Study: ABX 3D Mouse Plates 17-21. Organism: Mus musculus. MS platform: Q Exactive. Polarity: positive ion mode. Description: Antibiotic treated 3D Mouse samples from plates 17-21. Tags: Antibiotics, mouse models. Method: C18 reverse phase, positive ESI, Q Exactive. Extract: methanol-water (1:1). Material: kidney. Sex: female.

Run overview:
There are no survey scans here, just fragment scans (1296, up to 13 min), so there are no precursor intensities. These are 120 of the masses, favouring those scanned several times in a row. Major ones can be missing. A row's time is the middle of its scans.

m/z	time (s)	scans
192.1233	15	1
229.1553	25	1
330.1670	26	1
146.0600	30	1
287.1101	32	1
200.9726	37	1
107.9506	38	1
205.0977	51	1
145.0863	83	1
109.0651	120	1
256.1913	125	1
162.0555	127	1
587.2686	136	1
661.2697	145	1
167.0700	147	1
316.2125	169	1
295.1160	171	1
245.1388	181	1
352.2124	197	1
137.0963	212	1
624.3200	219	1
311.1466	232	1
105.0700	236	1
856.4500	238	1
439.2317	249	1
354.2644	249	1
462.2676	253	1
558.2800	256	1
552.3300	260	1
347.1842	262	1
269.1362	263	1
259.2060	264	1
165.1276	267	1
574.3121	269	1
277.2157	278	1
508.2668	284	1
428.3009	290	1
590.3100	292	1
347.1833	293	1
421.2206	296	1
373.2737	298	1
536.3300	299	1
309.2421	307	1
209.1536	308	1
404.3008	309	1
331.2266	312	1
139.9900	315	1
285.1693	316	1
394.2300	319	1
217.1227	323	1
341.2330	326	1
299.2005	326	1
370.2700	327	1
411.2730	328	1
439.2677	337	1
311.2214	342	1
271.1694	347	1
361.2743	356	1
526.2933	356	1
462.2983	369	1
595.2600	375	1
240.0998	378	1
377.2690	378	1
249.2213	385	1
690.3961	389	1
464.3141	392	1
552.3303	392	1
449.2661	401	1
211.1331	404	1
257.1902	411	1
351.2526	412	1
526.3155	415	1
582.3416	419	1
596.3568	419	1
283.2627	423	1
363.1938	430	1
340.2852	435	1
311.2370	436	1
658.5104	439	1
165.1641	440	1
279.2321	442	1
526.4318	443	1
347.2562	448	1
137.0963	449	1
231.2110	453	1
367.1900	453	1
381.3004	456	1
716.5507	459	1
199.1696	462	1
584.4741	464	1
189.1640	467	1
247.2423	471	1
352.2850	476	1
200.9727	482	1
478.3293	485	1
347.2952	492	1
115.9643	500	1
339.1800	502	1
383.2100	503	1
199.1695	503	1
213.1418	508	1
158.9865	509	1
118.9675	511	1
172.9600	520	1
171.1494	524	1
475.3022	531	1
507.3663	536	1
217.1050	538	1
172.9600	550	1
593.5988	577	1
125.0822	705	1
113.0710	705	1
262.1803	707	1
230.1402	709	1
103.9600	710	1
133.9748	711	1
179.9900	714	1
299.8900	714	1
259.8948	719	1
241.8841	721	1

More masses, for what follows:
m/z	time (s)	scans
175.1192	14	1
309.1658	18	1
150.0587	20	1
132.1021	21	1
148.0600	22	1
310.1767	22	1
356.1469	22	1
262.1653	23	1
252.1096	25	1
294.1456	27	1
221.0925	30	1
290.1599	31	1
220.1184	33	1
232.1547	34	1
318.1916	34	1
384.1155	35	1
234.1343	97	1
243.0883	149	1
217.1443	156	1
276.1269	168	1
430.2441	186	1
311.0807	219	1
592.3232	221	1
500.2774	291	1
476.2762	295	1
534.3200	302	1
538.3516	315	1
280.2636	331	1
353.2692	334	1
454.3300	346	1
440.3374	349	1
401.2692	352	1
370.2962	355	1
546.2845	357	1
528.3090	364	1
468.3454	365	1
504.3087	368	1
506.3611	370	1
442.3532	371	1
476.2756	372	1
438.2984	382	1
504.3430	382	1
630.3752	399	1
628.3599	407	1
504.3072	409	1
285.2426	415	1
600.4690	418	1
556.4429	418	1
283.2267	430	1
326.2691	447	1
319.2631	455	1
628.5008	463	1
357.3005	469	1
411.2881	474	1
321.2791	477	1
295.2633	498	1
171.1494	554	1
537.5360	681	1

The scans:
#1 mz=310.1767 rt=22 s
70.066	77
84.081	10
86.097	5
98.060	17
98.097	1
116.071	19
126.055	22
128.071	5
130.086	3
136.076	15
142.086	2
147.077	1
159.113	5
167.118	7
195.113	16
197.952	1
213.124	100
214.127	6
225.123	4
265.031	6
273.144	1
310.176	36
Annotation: [M+H]+ of C15H23N3O4; probably Pro-Pro-Pro, O=C(O)C1CCCN1C(=O)C1CCCN1C(=O)C1CCCN1 or a near isomer. Estimated probability 0.77. Likely class: Polypeptides.
Fragment ions: 310.176: C15H24N3O4+ precursor; 225.123: C11H17N2O3+; 213.124: C10H17N2O3+; 195.113: C10H15N2O2+; 167.118: C9H15N2O+; 159.113: C7H15N2O2+; 136.076: C8H10NO+; 128.071: C6H10NO2+; 126.055: C6H8NO2+; 116.071: C5H10NO2+; 98.060: C5H8NO+; 86.097: C5H12N+; 84.081: C5H10N+; 70.066: C4H8N+

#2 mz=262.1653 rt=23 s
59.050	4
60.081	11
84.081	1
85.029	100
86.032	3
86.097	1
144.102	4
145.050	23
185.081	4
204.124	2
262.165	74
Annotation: [M+H]+ of CAR 5:0;O, C12H23NO5 (rule-based lipid annotation).
Fragment ions: 262.165: C12H24NO5+ precursor; 145.050: C6H9O4+; 85.029: C4H5O2+; 60.081: C3H10N+

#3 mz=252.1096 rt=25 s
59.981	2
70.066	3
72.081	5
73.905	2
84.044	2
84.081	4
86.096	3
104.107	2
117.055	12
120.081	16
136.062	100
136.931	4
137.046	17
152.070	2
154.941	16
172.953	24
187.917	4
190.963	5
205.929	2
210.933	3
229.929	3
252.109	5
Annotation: [M+H]+ of C10H13N5O3; best candidate, uncertain: Deoxyadenosine, Nc1ncnc2c1ncn2C1CC(O)C(CO)O1. Estimated probability 0.65. Likely class: Purine nucleosides.
Chance of each structure for C10H13N5O3 [M+H]+: Deoxyadenosine, Nc1ncnc2c1ncn2C1CC(O)C(CO)O1: 0.65; not listed: 0.35
Fragment ions: 252.109: C10H14N5O3+ precursor; 137.046: C5H5N4O+; 136.062: C5H6N5+; 120.081: C8H10N+; 117.055: C5H9O3+; 72.081: C4H10N+

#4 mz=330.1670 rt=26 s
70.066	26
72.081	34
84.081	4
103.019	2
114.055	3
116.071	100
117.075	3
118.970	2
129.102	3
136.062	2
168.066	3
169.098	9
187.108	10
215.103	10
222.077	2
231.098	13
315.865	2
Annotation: [M+H]+ of C14H23N3O6; probably Val-Asp-Pro, CC(C)C(N)C(=O)NC(CC(=O)O)C(=O)N1CCCC1C(=O)O or a near isomer. Estimated probability 0.76. Likely class: Carboxylic acids and derivatives.
Fragment ions: 231.098: C9H15N2O5+; 215.103: C9H15N2O4+; 187.108: C8H15N2O3+; 169.098: C8H13N2O2+; 116.071: C5H10NO2+; 72.081: C4H10N+; 70.066: C4H8N+

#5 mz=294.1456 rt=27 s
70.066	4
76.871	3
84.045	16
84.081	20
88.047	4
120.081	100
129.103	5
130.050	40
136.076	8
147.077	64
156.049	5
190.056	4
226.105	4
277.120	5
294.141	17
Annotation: C14H19N3O4, [M+H]+: Phe-Gln or an isomer (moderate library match). c1ccccc1CC(N)C(=O)NC(CCC(N)=O)C(=O)O.
Fragment ions: 147.077: C5H11N2O3+; 136.076: C8H10NO+; 130.050: C5H8NO3+; 129.103: C6H13N2O+; 120.081: C8H10N+; 84.045: C4H6NO+

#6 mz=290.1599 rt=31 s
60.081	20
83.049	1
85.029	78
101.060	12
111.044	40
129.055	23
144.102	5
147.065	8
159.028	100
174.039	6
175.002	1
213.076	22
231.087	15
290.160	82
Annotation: Level 3: CAR 6:1;O2 | C13H23NO6 | [M+H]+.
Fragment ions: 290.160: C13H24NO6+ precursor; 231.087: C10H15O6+; 213.076: C10H13O5+; 174.039: C6H8NO5+; 159.028: C6H7O5+; 147.065: C6H11O4+; 144.102: C7H14NO2+; 129.055: C6H9O3+; 111.044: C6H7O2+; 101.060: C5H9O2+; 85.029: C4H5O2+; 60.081: C3H10N+

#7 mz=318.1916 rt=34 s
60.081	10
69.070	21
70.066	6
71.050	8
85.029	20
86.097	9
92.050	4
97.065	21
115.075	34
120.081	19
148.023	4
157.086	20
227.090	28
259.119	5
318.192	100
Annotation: Tentatively the lipid CAR 8:1;O2 (C15H27NO6, [M+H]+). Estimated probability 0.54.
Fragment ions: 318.192: C15H28NO6+ precursor; 259.119: C12H19O6+; 157.086: C8H13O3+; 120.081: C8H10N+; 115.075: C6H11O2+; 97.065: C6H9O+; 92.050: C6H6N+; 86.097: C5H12N+; 85.029: C4H5O2+; 71.050: C4H7O+; 70.066: C4H8N+; 69.070: C5H9+; 60.081: C3H10N+

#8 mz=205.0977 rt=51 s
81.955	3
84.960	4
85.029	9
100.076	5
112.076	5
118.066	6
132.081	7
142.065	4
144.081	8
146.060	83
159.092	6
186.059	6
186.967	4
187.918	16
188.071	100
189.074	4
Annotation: C11H12N2O2, seen as [M+H]+. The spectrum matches Tryptophan, NC(Cc1c[nH]c2ccccc12)C(=O)O (MSI level 2). Alternative with the same formula: O=C(O)CNCc1c[nH]c2ccccc12.
Fragment ions: 188.071: C11H10NO2+; 159.092: C10H11N2+; 146.060: C9H8NO+; 144.081: C10H10N+; 142.065: C10H8N+; 132.081: C9H10N+; 118.066: C8H8N+

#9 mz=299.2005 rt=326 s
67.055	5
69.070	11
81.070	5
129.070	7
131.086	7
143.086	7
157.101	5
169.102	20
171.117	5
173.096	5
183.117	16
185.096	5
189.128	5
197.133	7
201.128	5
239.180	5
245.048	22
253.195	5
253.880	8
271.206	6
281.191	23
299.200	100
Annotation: [M+H-H2O]+ of C20H28O3; best candidate, uncertain: 15-deoxy-PGJ2, CCCCCC=CC=C1C(=O)C=CC1CC=CCCCC(=O)O. Estimated probability 0.63.
Chance of each structure for C20H28O3 [M+H-H2O]+: 15-deoxy-PGJ2, CCCCCC=CC=C1C(=O)C=CC1CC=CCCCC(=O)O: 0.63; 8-deoxy-J2-IsoP, CCCCCC1C(=O)C=CC1=CC=CCC=CCCCC(=O)O: 0.03; CCC=CCC1CC=C2C(=O)CCC2CC=CCCCC(=O)O1: 0.03; not listed: 0.31
Fragment ions: 299.200: C20H27O2+ precursor; 281.191: C20H25O+; 271.206: C19H27O+; 253.195: C19H25+; 239.180: C18H23+; 201.128: C14H17O+; 197.133: C15H17+; 189.128: C13H17O+; 185.096: C13H13O+; 183.117: C14H15+; 173.096: C12H13O+; 171.117: C13H15+; 169.102: C13H13+; 157.101: C12H13+; 143.086: C11H11+; 131.086: C10H11+; 129.070: C10H9+; 81.070: C6H9+; 69.070: C5H9+; 67.055: C5H7+

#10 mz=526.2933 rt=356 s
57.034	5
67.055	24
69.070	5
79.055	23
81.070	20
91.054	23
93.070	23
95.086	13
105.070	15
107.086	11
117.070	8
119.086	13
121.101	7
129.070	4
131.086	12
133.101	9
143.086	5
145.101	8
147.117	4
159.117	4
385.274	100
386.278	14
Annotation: Fragments are those of a lysophosphatidylethanolamine. Mass fits LPE 22:6, C27H44NO7P, as [M+H]+.
Fragment ions: 385.274: C25H37O3+; 159.117: C12H15+; 147.117: C11H15+; 145.101: C11H13+; 143.086: C11H11+; 133.101: C10H13+; 131.086: C10H11+; 129.070: C10H9+; 121.101: C9H13+; 119.086: C9H11+; 117.070: C9H9+; 107.086: C8H11+; 105.070: C8H9+; 95.086: C7H11+; 93.070: C7H9+; 91.054: C7H7+; 81.070: C6H9+; 79.055: C6H7+; 69.070: C5H9+; 67.055: C5H7+; 57.034: C3H5O+

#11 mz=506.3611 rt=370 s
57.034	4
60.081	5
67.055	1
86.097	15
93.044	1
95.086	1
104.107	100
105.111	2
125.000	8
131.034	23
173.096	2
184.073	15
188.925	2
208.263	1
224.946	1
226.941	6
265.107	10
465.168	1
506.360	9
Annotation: Likely the lipid LPC O-18:2 (C26H52NO6P, [M+H]+). Estimated probability 0.75.
Fragment ions: 506.360: C26H53NO6P+ precursor; 184.073: C5H15NO4P+; 125.000: C2H6O4P+; 104.107: C5H14NO+; 86.097: C5H12N+; 60.081: C3H10N+

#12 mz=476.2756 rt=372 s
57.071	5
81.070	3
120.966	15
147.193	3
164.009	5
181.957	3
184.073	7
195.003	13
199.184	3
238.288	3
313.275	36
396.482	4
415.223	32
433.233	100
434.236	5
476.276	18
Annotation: C21H44NO7P, seen as [M+Na]+: LPE 16:0. Compound class: lysophosphatidylethanolamine.
Fragment ions: 476.276: C21H44NNaO7P+ precursor; 433.233: C19H39NaO7P+; 415.223: C19H37NaO6P+; 313.275: C19H37O3+; 195.003: C3H9NaO6P+; 164.009: C2H8NNaO4P+

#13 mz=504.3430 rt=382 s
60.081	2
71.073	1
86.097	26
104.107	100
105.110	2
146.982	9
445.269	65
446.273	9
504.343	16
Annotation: Tentatively the lipid LPC O-16:0 (C24H52NO6P, [M+Na]+). Estimated probability 0.64.
Fragment ions: 504.343: C24H52NNaO6P+ precursor; 445.269: C21H43NaO6P+; 146.982: C2H5NaO4P+; 104.107: C5H14NO+; 86.097: C5H12N+

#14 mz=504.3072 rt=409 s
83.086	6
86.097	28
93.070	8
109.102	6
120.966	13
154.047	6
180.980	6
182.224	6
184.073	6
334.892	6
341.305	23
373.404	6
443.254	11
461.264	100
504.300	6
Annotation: Tentatively the lipid LPE 18:0 (C23H48NO7P, [M+Na]+). This scan alone may not settle the call. Estimated probability 0.55.
Fragment ions: 461.264: C21H43NaO7P+; 443.254: C21H41NaO6P+; 341.305: C21H41O3+; 154.047: C5H9NNaO3+; 109.102: C8H13+; 93.070: C7H9+; 86.097: C5H12N+; 83.086: C6H11+

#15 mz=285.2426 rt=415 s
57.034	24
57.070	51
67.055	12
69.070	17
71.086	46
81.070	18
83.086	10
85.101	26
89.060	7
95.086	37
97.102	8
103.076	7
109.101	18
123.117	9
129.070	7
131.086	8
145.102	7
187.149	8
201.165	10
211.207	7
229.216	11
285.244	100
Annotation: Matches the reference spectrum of MG 14:0: C17H34O4, ion [M+H-H2O]+. (monoacylglycerol).
Fragment ions: 285.244: C17H33O3+ precursor; 229.216: C14H29O2+; 211.207: C14H27O+; 123.117: C9H15+; 109.101: C8H13+; 103.076: C5H11O2+; 97.102: C7H13+; 95.086: C7H11+; 85.101: C6H13+; 83.086: C6H11+; 81.070: C6H9+; 71.086: C5H11+; 69.070: C5H9+; 67.055: C5H7+; 57.070: C4H9+; 57.034: C3H5O+

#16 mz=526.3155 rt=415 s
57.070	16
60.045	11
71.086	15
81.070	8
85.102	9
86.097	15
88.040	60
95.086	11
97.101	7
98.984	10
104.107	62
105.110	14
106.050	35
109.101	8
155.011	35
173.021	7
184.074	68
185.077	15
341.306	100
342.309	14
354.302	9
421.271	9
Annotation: Tentatively the lipid LPS 18:0 (C24H48NO9P, [M+H]+). Estimated probability 0.92.
Fragment ions: 421.271: C21H42O6P+; 354.302: C21H40NO3+; 341.306: C21H41O3+; 184.074: C5H15NO4P+; 173.021: C3H10O6P+; 155.011: C3H8O5P+; 109.101: C8H13+; 106.050: C3H8NO3+; 104.107: C5H14NO+; 98.984: H4O4P+; 97.101: C7H13+; 95.086: C7H11+; 88.040: C3H6NO2+; 86.097: C5H12N+; 85.102: C6H13+; 81.070: C6H9+; 71.086: C5H11+; 60.045: C2H6NO+; 57.070: C4H9+

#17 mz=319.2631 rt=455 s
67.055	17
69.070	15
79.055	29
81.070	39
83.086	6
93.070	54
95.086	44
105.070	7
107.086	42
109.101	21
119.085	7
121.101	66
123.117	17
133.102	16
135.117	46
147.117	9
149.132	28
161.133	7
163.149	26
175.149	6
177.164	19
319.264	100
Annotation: Tentatively the lipid FA 20:3;O methyl ester (C21H36O3, [M+H-H2O]+). Estimated probability 0.72.
Fragment ions: 319.264: C21H35O2+ precursor; 177.164: C13H21+; 175.149: C13H19+; 163.149: C12H19+; 161.133: C12H17+; 149.132: C11H17+; 147.117: C11H15+; 135.117: C10H15+; 133.102: C10H13+; 123.117: C9H15+; 121.101: C9H13+; 119.085: C9H11+; 109.101: C8H13+; 107.086: C8H11+; 105.070: C8H9+; 95.086: C7H11+; 93.070: C7H9+; 83.086: C6H11+; 81.070: C6H9+; 79.055: C6H7+; 69.070: C5H9+; 67.055: C5H7+

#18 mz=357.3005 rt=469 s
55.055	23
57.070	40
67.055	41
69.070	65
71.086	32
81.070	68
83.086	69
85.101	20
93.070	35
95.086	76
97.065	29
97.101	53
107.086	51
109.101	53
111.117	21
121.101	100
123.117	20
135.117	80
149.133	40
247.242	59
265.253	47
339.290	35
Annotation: Tentatively the lipid MG 18:1 (C21H40O4, [M+H]+). Estimated probability 0.51.
Fragment ions: 339.290: C21H39O3+; 265.253: C18H33O+; 247.242: C18H31+; 149.133: C11H17+; 135.117: C10H15+; 123.117: C9H15+; 121.101: C9H13+; 111.117: C8H15+; 109.101: C8H13+; 107.086: C8H11+; 97.101: C7H13+; 97.065: C6H9O+; 95.086: C7H11+; 93.070: C7H9+; 85.101: C6H13+; 83.086: C6H11+; 81.070: C6H9+; 71.086: C5H11+; 69.070: C5H9+; 67.055: C5H7+; 57.070: C4H9+; 55.055: C4H7+

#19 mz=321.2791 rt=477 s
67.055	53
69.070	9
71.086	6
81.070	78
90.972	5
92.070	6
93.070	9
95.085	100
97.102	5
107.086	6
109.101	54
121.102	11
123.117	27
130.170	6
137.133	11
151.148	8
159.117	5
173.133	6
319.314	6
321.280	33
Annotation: Tentatively the lipid FA 20:2;O methyl ester (C21H38O3, [M+H-H2O]+). Estimated probability 0.82.
Fragment ions: 321.280: C21H37O2+ precursor; 173.133: C13H17+; 159.117: C12H15+; 151.148: C11H19+; 137.133: C10H17+; 123.117: C9H15+; 121.102: C9H13+; 109.101: C8H13+; 107.086: C8H11+; 97.102: C7H13+; 95.085: C7H11+; 93.070: C7H9+; 81.070: C6H9+; 71.086: C5H11+; 69.070: C5H9+; 67.055: C5H7+

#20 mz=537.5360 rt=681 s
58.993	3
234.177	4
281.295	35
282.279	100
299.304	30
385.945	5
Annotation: [M+H]+ of C34H68N2O2; a weak lead is N-[2-(hexadecanoylamino)ethyl]hexadecanamide, CCCCCCCCCCCCCCCC(=O)NCCNC(=O)CCCCCCCCCCCCCCC or something close to it. Estimated probability 0.51. Likely class: Fatty Acyls.
Chance of each structure for C34H68N2O2 [M+H]+: N-[2-(hexadecanoylamino)ethyl]hexadecanamide, CCCCCCCCCCCCCCCC(=O)NCCNC(=O)CCCCCCCCCCCCCCC: 0.49; 2-hexyl-N-[2-(2-hexyldecanoylamino)ethyl]decanamide, CCCCCCCCC(CCCCCC)C(=O)NCCNC(=O)C(CCCCCC)CCCCCCCC: 0.04; not listed: 0.47
Fragment ions: 282.279: C18H36NO+; 281.295: C18H37N2+

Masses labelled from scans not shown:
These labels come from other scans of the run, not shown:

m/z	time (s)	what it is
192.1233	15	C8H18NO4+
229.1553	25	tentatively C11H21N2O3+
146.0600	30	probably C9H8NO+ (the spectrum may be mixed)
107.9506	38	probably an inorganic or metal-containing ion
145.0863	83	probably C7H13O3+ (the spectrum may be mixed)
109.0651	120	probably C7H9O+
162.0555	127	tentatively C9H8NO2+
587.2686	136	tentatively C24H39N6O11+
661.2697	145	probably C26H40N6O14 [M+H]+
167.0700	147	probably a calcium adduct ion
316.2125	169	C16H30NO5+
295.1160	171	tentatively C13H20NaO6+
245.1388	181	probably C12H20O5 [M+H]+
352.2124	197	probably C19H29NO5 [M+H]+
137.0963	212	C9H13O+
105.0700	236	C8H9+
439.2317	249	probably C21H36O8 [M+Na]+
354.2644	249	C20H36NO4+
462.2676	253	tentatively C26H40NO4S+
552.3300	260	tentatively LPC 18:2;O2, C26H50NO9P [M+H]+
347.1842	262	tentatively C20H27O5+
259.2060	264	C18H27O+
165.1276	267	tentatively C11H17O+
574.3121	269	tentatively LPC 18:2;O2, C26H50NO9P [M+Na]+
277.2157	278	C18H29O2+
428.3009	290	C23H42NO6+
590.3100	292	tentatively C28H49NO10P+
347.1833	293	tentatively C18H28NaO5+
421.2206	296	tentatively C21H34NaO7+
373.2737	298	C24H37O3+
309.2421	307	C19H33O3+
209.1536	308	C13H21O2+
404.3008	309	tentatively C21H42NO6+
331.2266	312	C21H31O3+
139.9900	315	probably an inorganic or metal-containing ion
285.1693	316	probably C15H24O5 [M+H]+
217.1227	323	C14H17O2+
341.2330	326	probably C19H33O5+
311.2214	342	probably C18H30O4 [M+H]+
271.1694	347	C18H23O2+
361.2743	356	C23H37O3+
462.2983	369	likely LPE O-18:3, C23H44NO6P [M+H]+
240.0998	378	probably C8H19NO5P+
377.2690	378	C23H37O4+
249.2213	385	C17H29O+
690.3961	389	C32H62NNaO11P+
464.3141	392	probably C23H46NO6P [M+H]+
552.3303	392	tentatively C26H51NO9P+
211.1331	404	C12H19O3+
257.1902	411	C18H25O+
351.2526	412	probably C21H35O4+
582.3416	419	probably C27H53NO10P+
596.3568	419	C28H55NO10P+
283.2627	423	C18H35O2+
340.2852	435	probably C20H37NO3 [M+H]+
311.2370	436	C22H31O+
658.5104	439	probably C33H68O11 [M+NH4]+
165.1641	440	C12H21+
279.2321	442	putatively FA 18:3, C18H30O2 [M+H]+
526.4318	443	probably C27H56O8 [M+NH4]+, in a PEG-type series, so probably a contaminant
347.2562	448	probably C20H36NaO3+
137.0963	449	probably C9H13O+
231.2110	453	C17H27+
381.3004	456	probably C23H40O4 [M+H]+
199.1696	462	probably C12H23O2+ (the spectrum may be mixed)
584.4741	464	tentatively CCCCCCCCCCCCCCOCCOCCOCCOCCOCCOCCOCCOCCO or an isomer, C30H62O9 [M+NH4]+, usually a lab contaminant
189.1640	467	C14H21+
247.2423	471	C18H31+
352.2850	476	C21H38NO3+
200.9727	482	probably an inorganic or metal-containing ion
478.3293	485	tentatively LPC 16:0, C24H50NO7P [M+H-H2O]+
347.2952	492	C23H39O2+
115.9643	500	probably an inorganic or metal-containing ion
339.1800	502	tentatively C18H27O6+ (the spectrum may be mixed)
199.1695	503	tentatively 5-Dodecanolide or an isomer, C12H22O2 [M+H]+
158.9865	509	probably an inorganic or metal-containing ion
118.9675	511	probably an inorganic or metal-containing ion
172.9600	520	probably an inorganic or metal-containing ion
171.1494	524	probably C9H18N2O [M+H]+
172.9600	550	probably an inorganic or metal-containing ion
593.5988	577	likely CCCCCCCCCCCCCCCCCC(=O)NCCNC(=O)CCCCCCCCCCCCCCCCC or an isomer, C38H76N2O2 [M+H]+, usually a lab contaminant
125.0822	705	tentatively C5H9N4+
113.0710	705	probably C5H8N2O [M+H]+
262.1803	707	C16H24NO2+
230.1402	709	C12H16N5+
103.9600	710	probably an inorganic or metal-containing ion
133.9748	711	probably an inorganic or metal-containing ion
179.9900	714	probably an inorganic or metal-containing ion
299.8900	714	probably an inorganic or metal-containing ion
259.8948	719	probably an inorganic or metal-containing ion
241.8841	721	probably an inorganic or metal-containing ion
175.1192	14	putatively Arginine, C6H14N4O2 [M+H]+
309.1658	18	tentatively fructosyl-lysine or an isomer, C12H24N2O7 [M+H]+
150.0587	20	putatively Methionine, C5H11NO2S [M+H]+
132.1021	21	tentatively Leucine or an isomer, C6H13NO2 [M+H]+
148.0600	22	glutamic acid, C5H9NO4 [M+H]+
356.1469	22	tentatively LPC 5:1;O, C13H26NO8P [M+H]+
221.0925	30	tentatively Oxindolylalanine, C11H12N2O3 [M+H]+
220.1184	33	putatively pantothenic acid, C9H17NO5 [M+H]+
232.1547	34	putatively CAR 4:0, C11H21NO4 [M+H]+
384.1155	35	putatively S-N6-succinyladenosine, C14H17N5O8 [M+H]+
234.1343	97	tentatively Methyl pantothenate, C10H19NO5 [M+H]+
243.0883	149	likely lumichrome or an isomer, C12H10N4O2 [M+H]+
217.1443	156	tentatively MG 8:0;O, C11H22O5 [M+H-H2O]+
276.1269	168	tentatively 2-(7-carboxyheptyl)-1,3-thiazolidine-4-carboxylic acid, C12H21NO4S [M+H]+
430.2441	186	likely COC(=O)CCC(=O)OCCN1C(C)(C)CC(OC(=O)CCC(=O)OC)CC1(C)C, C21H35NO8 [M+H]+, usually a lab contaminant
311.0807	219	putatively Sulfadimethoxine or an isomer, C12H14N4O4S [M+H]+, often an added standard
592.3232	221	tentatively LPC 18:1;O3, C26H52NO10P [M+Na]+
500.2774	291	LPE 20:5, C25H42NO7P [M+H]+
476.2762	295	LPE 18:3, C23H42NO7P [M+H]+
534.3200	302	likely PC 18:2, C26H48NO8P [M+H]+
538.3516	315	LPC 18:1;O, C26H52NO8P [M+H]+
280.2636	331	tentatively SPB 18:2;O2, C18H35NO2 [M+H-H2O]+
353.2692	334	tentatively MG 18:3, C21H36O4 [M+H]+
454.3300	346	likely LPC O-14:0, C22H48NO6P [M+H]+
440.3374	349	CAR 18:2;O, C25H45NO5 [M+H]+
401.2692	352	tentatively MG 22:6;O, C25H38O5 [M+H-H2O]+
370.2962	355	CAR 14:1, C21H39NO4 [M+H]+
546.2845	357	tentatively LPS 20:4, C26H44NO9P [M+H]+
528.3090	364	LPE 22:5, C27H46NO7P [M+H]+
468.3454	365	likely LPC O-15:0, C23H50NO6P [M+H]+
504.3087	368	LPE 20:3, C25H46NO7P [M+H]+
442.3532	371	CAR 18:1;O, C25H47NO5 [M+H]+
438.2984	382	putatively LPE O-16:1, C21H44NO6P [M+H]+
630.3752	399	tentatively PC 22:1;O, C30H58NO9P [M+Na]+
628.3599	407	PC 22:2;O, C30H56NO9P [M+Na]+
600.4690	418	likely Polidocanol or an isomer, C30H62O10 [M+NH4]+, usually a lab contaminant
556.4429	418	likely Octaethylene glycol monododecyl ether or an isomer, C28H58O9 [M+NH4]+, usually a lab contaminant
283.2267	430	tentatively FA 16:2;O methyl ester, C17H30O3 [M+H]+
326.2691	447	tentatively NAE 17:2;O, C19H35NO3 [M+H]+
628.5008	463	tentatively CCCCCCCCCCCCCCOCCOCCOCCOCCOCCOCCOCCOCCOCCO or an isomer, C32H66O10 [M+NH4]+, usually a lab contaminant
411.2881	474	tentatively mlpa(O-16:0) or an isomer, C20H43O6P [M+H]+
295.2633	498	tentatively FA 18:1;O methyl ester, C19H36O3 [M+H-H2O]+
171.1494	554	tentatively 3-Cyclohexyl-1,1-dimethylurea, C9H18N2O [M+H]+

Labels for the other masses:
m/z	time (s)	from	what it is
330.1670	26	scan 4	likely Val-Asp-Pro or an isomer, C14H23N3O6 [M+H]+
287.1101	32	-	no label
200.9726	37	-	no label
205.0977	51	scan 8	putatively Tryptophan or an isomer, C11H12N2O2 [M+H]+
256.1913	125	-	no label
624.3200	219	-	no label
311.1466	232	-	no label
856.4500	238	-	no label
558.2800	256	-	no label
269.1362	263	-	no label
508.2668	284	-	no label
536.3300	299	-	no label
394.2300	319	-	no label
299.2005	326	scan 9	tentatively 15-deoxy-PGJ2, C20H28O3 [M+H-H2O]+
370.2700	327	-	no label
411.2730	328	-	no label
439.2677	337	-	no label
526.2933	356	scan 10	LPE 22:6, C27H44NO7P [M+H]+
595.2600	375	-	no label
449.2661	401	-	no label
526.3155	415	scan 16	tentatively LPS 18:0, C24H48NO9P [M+H]+
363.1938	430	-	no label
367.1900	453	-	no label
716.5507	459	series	likely a PEG-type polymer or detergent, in a series with steps of C2H4O
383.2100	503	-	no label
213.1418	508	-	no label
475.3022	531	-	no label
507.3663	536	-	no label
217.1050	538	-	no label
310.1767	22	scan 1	likely Pro-Pro-Pro or an isomer, C15H23N3O4 [M+H]+
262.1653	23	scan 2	CAR 5:0;O, C12H23NO5 [M+H]+
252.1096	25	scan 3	tentatively Deoxyadenosine, C10H13N5O3 [M+H]+
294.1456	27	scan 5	tentatively Phe-Gln or an isomer, C14H19N3O4 [M+H]+
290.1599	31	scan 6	CAR 6:1;O2, C13H23NO6 [M+H]+
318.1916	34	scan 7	tentatively CAR 8:1;O2, C15H27NO6 [M+H]+
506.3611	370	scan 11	likely LPC O-18:2, C26H52NO6P [M+H]+
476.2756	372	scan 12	putatively LPE 16:0, C21H44NO7P [M+Na]+
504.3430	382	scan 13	tentatively LPC O-16:0, C24H52NO6P [M+Na]+
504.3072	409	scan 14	tentatively LPE 18:0, C23H48NO7P [M+Na]+
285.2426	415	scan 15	putatively MG 14:0, C17H34O4 [M+H-H2O]+
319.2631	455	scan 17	tentatively FA 20:3;O methyl ester, C21H36O3 [M+H-H2O]+
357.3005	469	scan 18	tentatively MG 18:1, C21H40O4 [M+H]+
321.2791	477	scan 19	tentatively FA 20:2;O methyl ester, C21H38O3 [M+H-H2O]+
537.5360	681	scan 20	tentatively N-[2-(hexadecanoylamino)ethyl]hexadecanamide or an isomer, C34H68N2O2 [M+H]+, usually a lab contaminant

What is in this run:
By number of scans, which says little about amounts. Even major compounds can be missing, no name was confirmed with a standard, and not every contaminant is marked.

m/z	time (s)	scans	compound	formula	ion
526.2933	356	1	LPE 22:6	C27H44NO7P	[M+H]+
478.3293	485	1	tentatively LPC 16:0	C24H50NO7P	[M+H-H2O]+
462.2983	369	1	likely LPE O-18:3	C23H44NO6P	[M+H]+
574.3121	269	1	tentatively LPC 18:2;O2	C26H50NO9P	[M+Na]+
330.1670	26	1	likely Val-Asp-Pro or an isomer	C14H23N3O6	[M+H]+
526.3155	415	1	tentatively LPS 18:0	C24H48NO9P	[M+H]+
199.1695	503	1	tentatively 5-Dodecanolide or an isomer	C12H22O2	[M+H]+
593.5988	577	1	likely CCCCCCCCCCCCCCCCCC(=O)NCCNC(=O)CCCCCCCCCCCCCCCCC or an isomer, usually a lab contaminant	C38H76N2O2	[M+H]+
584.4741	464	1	tentatively CCCCCCCCCCCCCCOCCOCCOCCOCCOCCOCCOCCOCCO or an isomer, usually a lab contaminant	C30H62O9	[M+NH4]+
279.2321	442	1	putatively FA 18:3	C18H30O2	[M+H]+
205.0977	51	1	putatively Tryptophan or an isomer	C11H12N2O2	[M+H]+
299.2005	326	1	tentatively 15-deoxy-PGJ2	C20H28O3	[M+H-H2O]+
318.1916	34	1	tentatively CAR 8:1;O2	C15H27NO6	[M+H]+
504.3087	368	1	LPE 20:3	C25H46NO7P	[M+H]+
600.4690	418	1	likely Polidocanol or an isomer, usually a lab contaminant	C30H62O10	[M+NH4]+
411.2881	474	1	tentatively mlpa(O-16:0) or an isomer	C20H43O6P	[M+H]+
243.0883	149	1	likely lumichrome or an isomer	C12H10N4O2	[M+H]+
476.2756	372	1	putatively LPE 16:0	C21H44NO7P	[M+Na]+
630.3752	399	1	tentatively PC 22:1;O	C30H58NO9P	[M+Na]+
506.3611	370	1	likely LPC O-18:2	C26H52NO6P	[M+H]+
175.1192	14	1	putatively Arginine	C6H14N4O2	[M+H]+
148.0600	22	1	glutamic acid	C5H9NO4	[M+H]+
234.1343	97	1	tentatively Methyl pantothenate	C10H19NO5	[M+H]+
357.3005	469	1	tentatively MG 18:1	C21H40O4	[M+H]+
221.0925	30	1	tentatively Oxindolylalanine	C11H12N2O3	[M+H]+
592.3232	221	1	tentatively LPC 18:1;O3	C26H52NO10P	[M+Na]+
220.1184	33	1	putatively pantothenic acid	C9H17NO5	[M+H]+
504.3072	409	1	tentatively LPE 18:0	C23H48NO7P	[M+Na]+
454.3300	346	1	likely LPC O-14:0	C22H48NO6P	[M+H]+
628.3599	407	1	PC 22:2;O	C30H56NO9P	[M+Na]+
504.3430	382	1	tentatively LPC O-16:0	C24H52NO6P	[M+Na]+
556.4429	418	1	likely Octaethylene glycol monododecyl ether or an isomer, usually a lab contaminant	C28H58O9	[M+NH4]+
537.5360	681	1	tentatively N-[2-(hexadecanoylamino)ethyl]hexadecanamide or an isomer, usually a lab contaminant	C34H68N2O2	[M+H]+
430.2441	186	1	likely COC(=O)CCC(=O)OCCN1C(C)(C)CC(OC(=O)CCC(=O)OC)CC1(C)C, usually a lab contaminant	C21H35NO8	[M+H]+
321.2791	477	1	tentatively FA 20:2;O methyl ester	C21H38O3	[M+H-H2O]+
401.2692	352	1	tentatively MG 22:6;O	C25H38O5	[M+H-H2O]+
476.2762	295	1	LPE 18:3	C23H42NO7P	[M+H]+
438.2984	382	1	putatively LPE O-16:1	C21H44NO6P	[M+H]+
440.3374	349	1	CAR 18:2;O	C25H45NO5	[M+H]+
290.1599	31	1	CAR 6:1;O2	C13H23NO6	[M+H]+
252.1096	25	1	tentatively Deoxyadenosine	C10H13N5O3	[M+H]+
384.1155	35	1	putatively S-N6-succinyladenosine	C14H17N5O8	[M+H]+
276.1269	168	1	tentatively 2-(7-carboxyheptyl)-1,3-thiazolidine-4-carboxylic acid	C12H21NO4S	[M+H]+
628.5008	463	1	tentatively CCCCCCCCCCCCCCOCCOCCOCCOCCOCCOCCOCCOCCOCCO or an isomer, usually a lab contaminant	C32H66O10	[M+NH4]+
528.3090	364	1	LPE 22:5	C27H46NO7P	[M+H]+
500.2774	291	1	LPE 20:5	C25H42NO7P	[M+H]+
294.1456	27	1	tentatively Phe-Gln or an isomer	C14H19N3O4	[M+H]+
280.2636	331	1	tentatively SPB 18:2;O2	C18H35NO2	[M+H-H2O]+
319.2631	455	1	tentatively FA 20:3;O methyl ester	C21H36O3	[M+H-H2O]+
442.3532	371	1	CAR 18:1;O	C25H47NO5	[M+H]+
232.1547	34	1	putatively CAR 4:0	C11H21NO4	[M+H]+
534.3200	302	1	likely PC 18:2	C26H48NO8P	[M+H]+
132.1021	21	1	tentatively Leucine or an isomer	C6H13NO2	[M+H]+
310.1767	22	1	likely Pro-Pro-Pro or an isomer	C15H23N3O4	[M+H]+
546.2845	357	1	tentatively LPS 20:4	C26H44NO9P	[M+H]+
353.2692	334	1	tentatively MG 18:3	C21H36O4	[M+H]+
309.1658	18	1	tentatively fructosyl-lysine or an isomer	C12H24N2O7	[M+H]+
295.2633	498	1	tentatively FA 18:1;O methyl ester	C19H36O3	[M+H-H2O]+
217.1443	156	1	tentatively MG 8:0;O	C11H22O5	[M+H-H2O]+
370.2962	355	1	CAR 14:1	C21H39NO4	[M+H]+
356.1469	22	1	tentatively LPC 5:1;O	C13H26NO8P	[M+H]+
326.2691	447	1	tentatively NAE 17:2;O	C19H35NO3	[M+H]+
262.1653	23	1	CAR 5:0;O	C12H23NO5	[M+H]+
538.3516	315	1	LPC 18:1;O	C26H52NO8P	[M+H]+
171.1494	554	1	tentatively 3-Cyclohexyl-1,1-dimethylurea	C9H18N2O	[M+H]+
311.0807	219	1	putatively Sulfadimethoxine or an isomer, often an added standard	C12H14N4O4S	[M+H]+
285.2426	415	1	putatively MG 14:0	C17H34O4	[M+H-H2O]+
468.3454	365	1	likely LPC O-15:0	C23H50NO6P	[M+H]+
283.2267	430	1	tentatively FA 16:2;O methyl ester	C17H30O3	[M+H]+
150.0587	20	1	putatively Methionine	C5H11NO2S	[M+H]+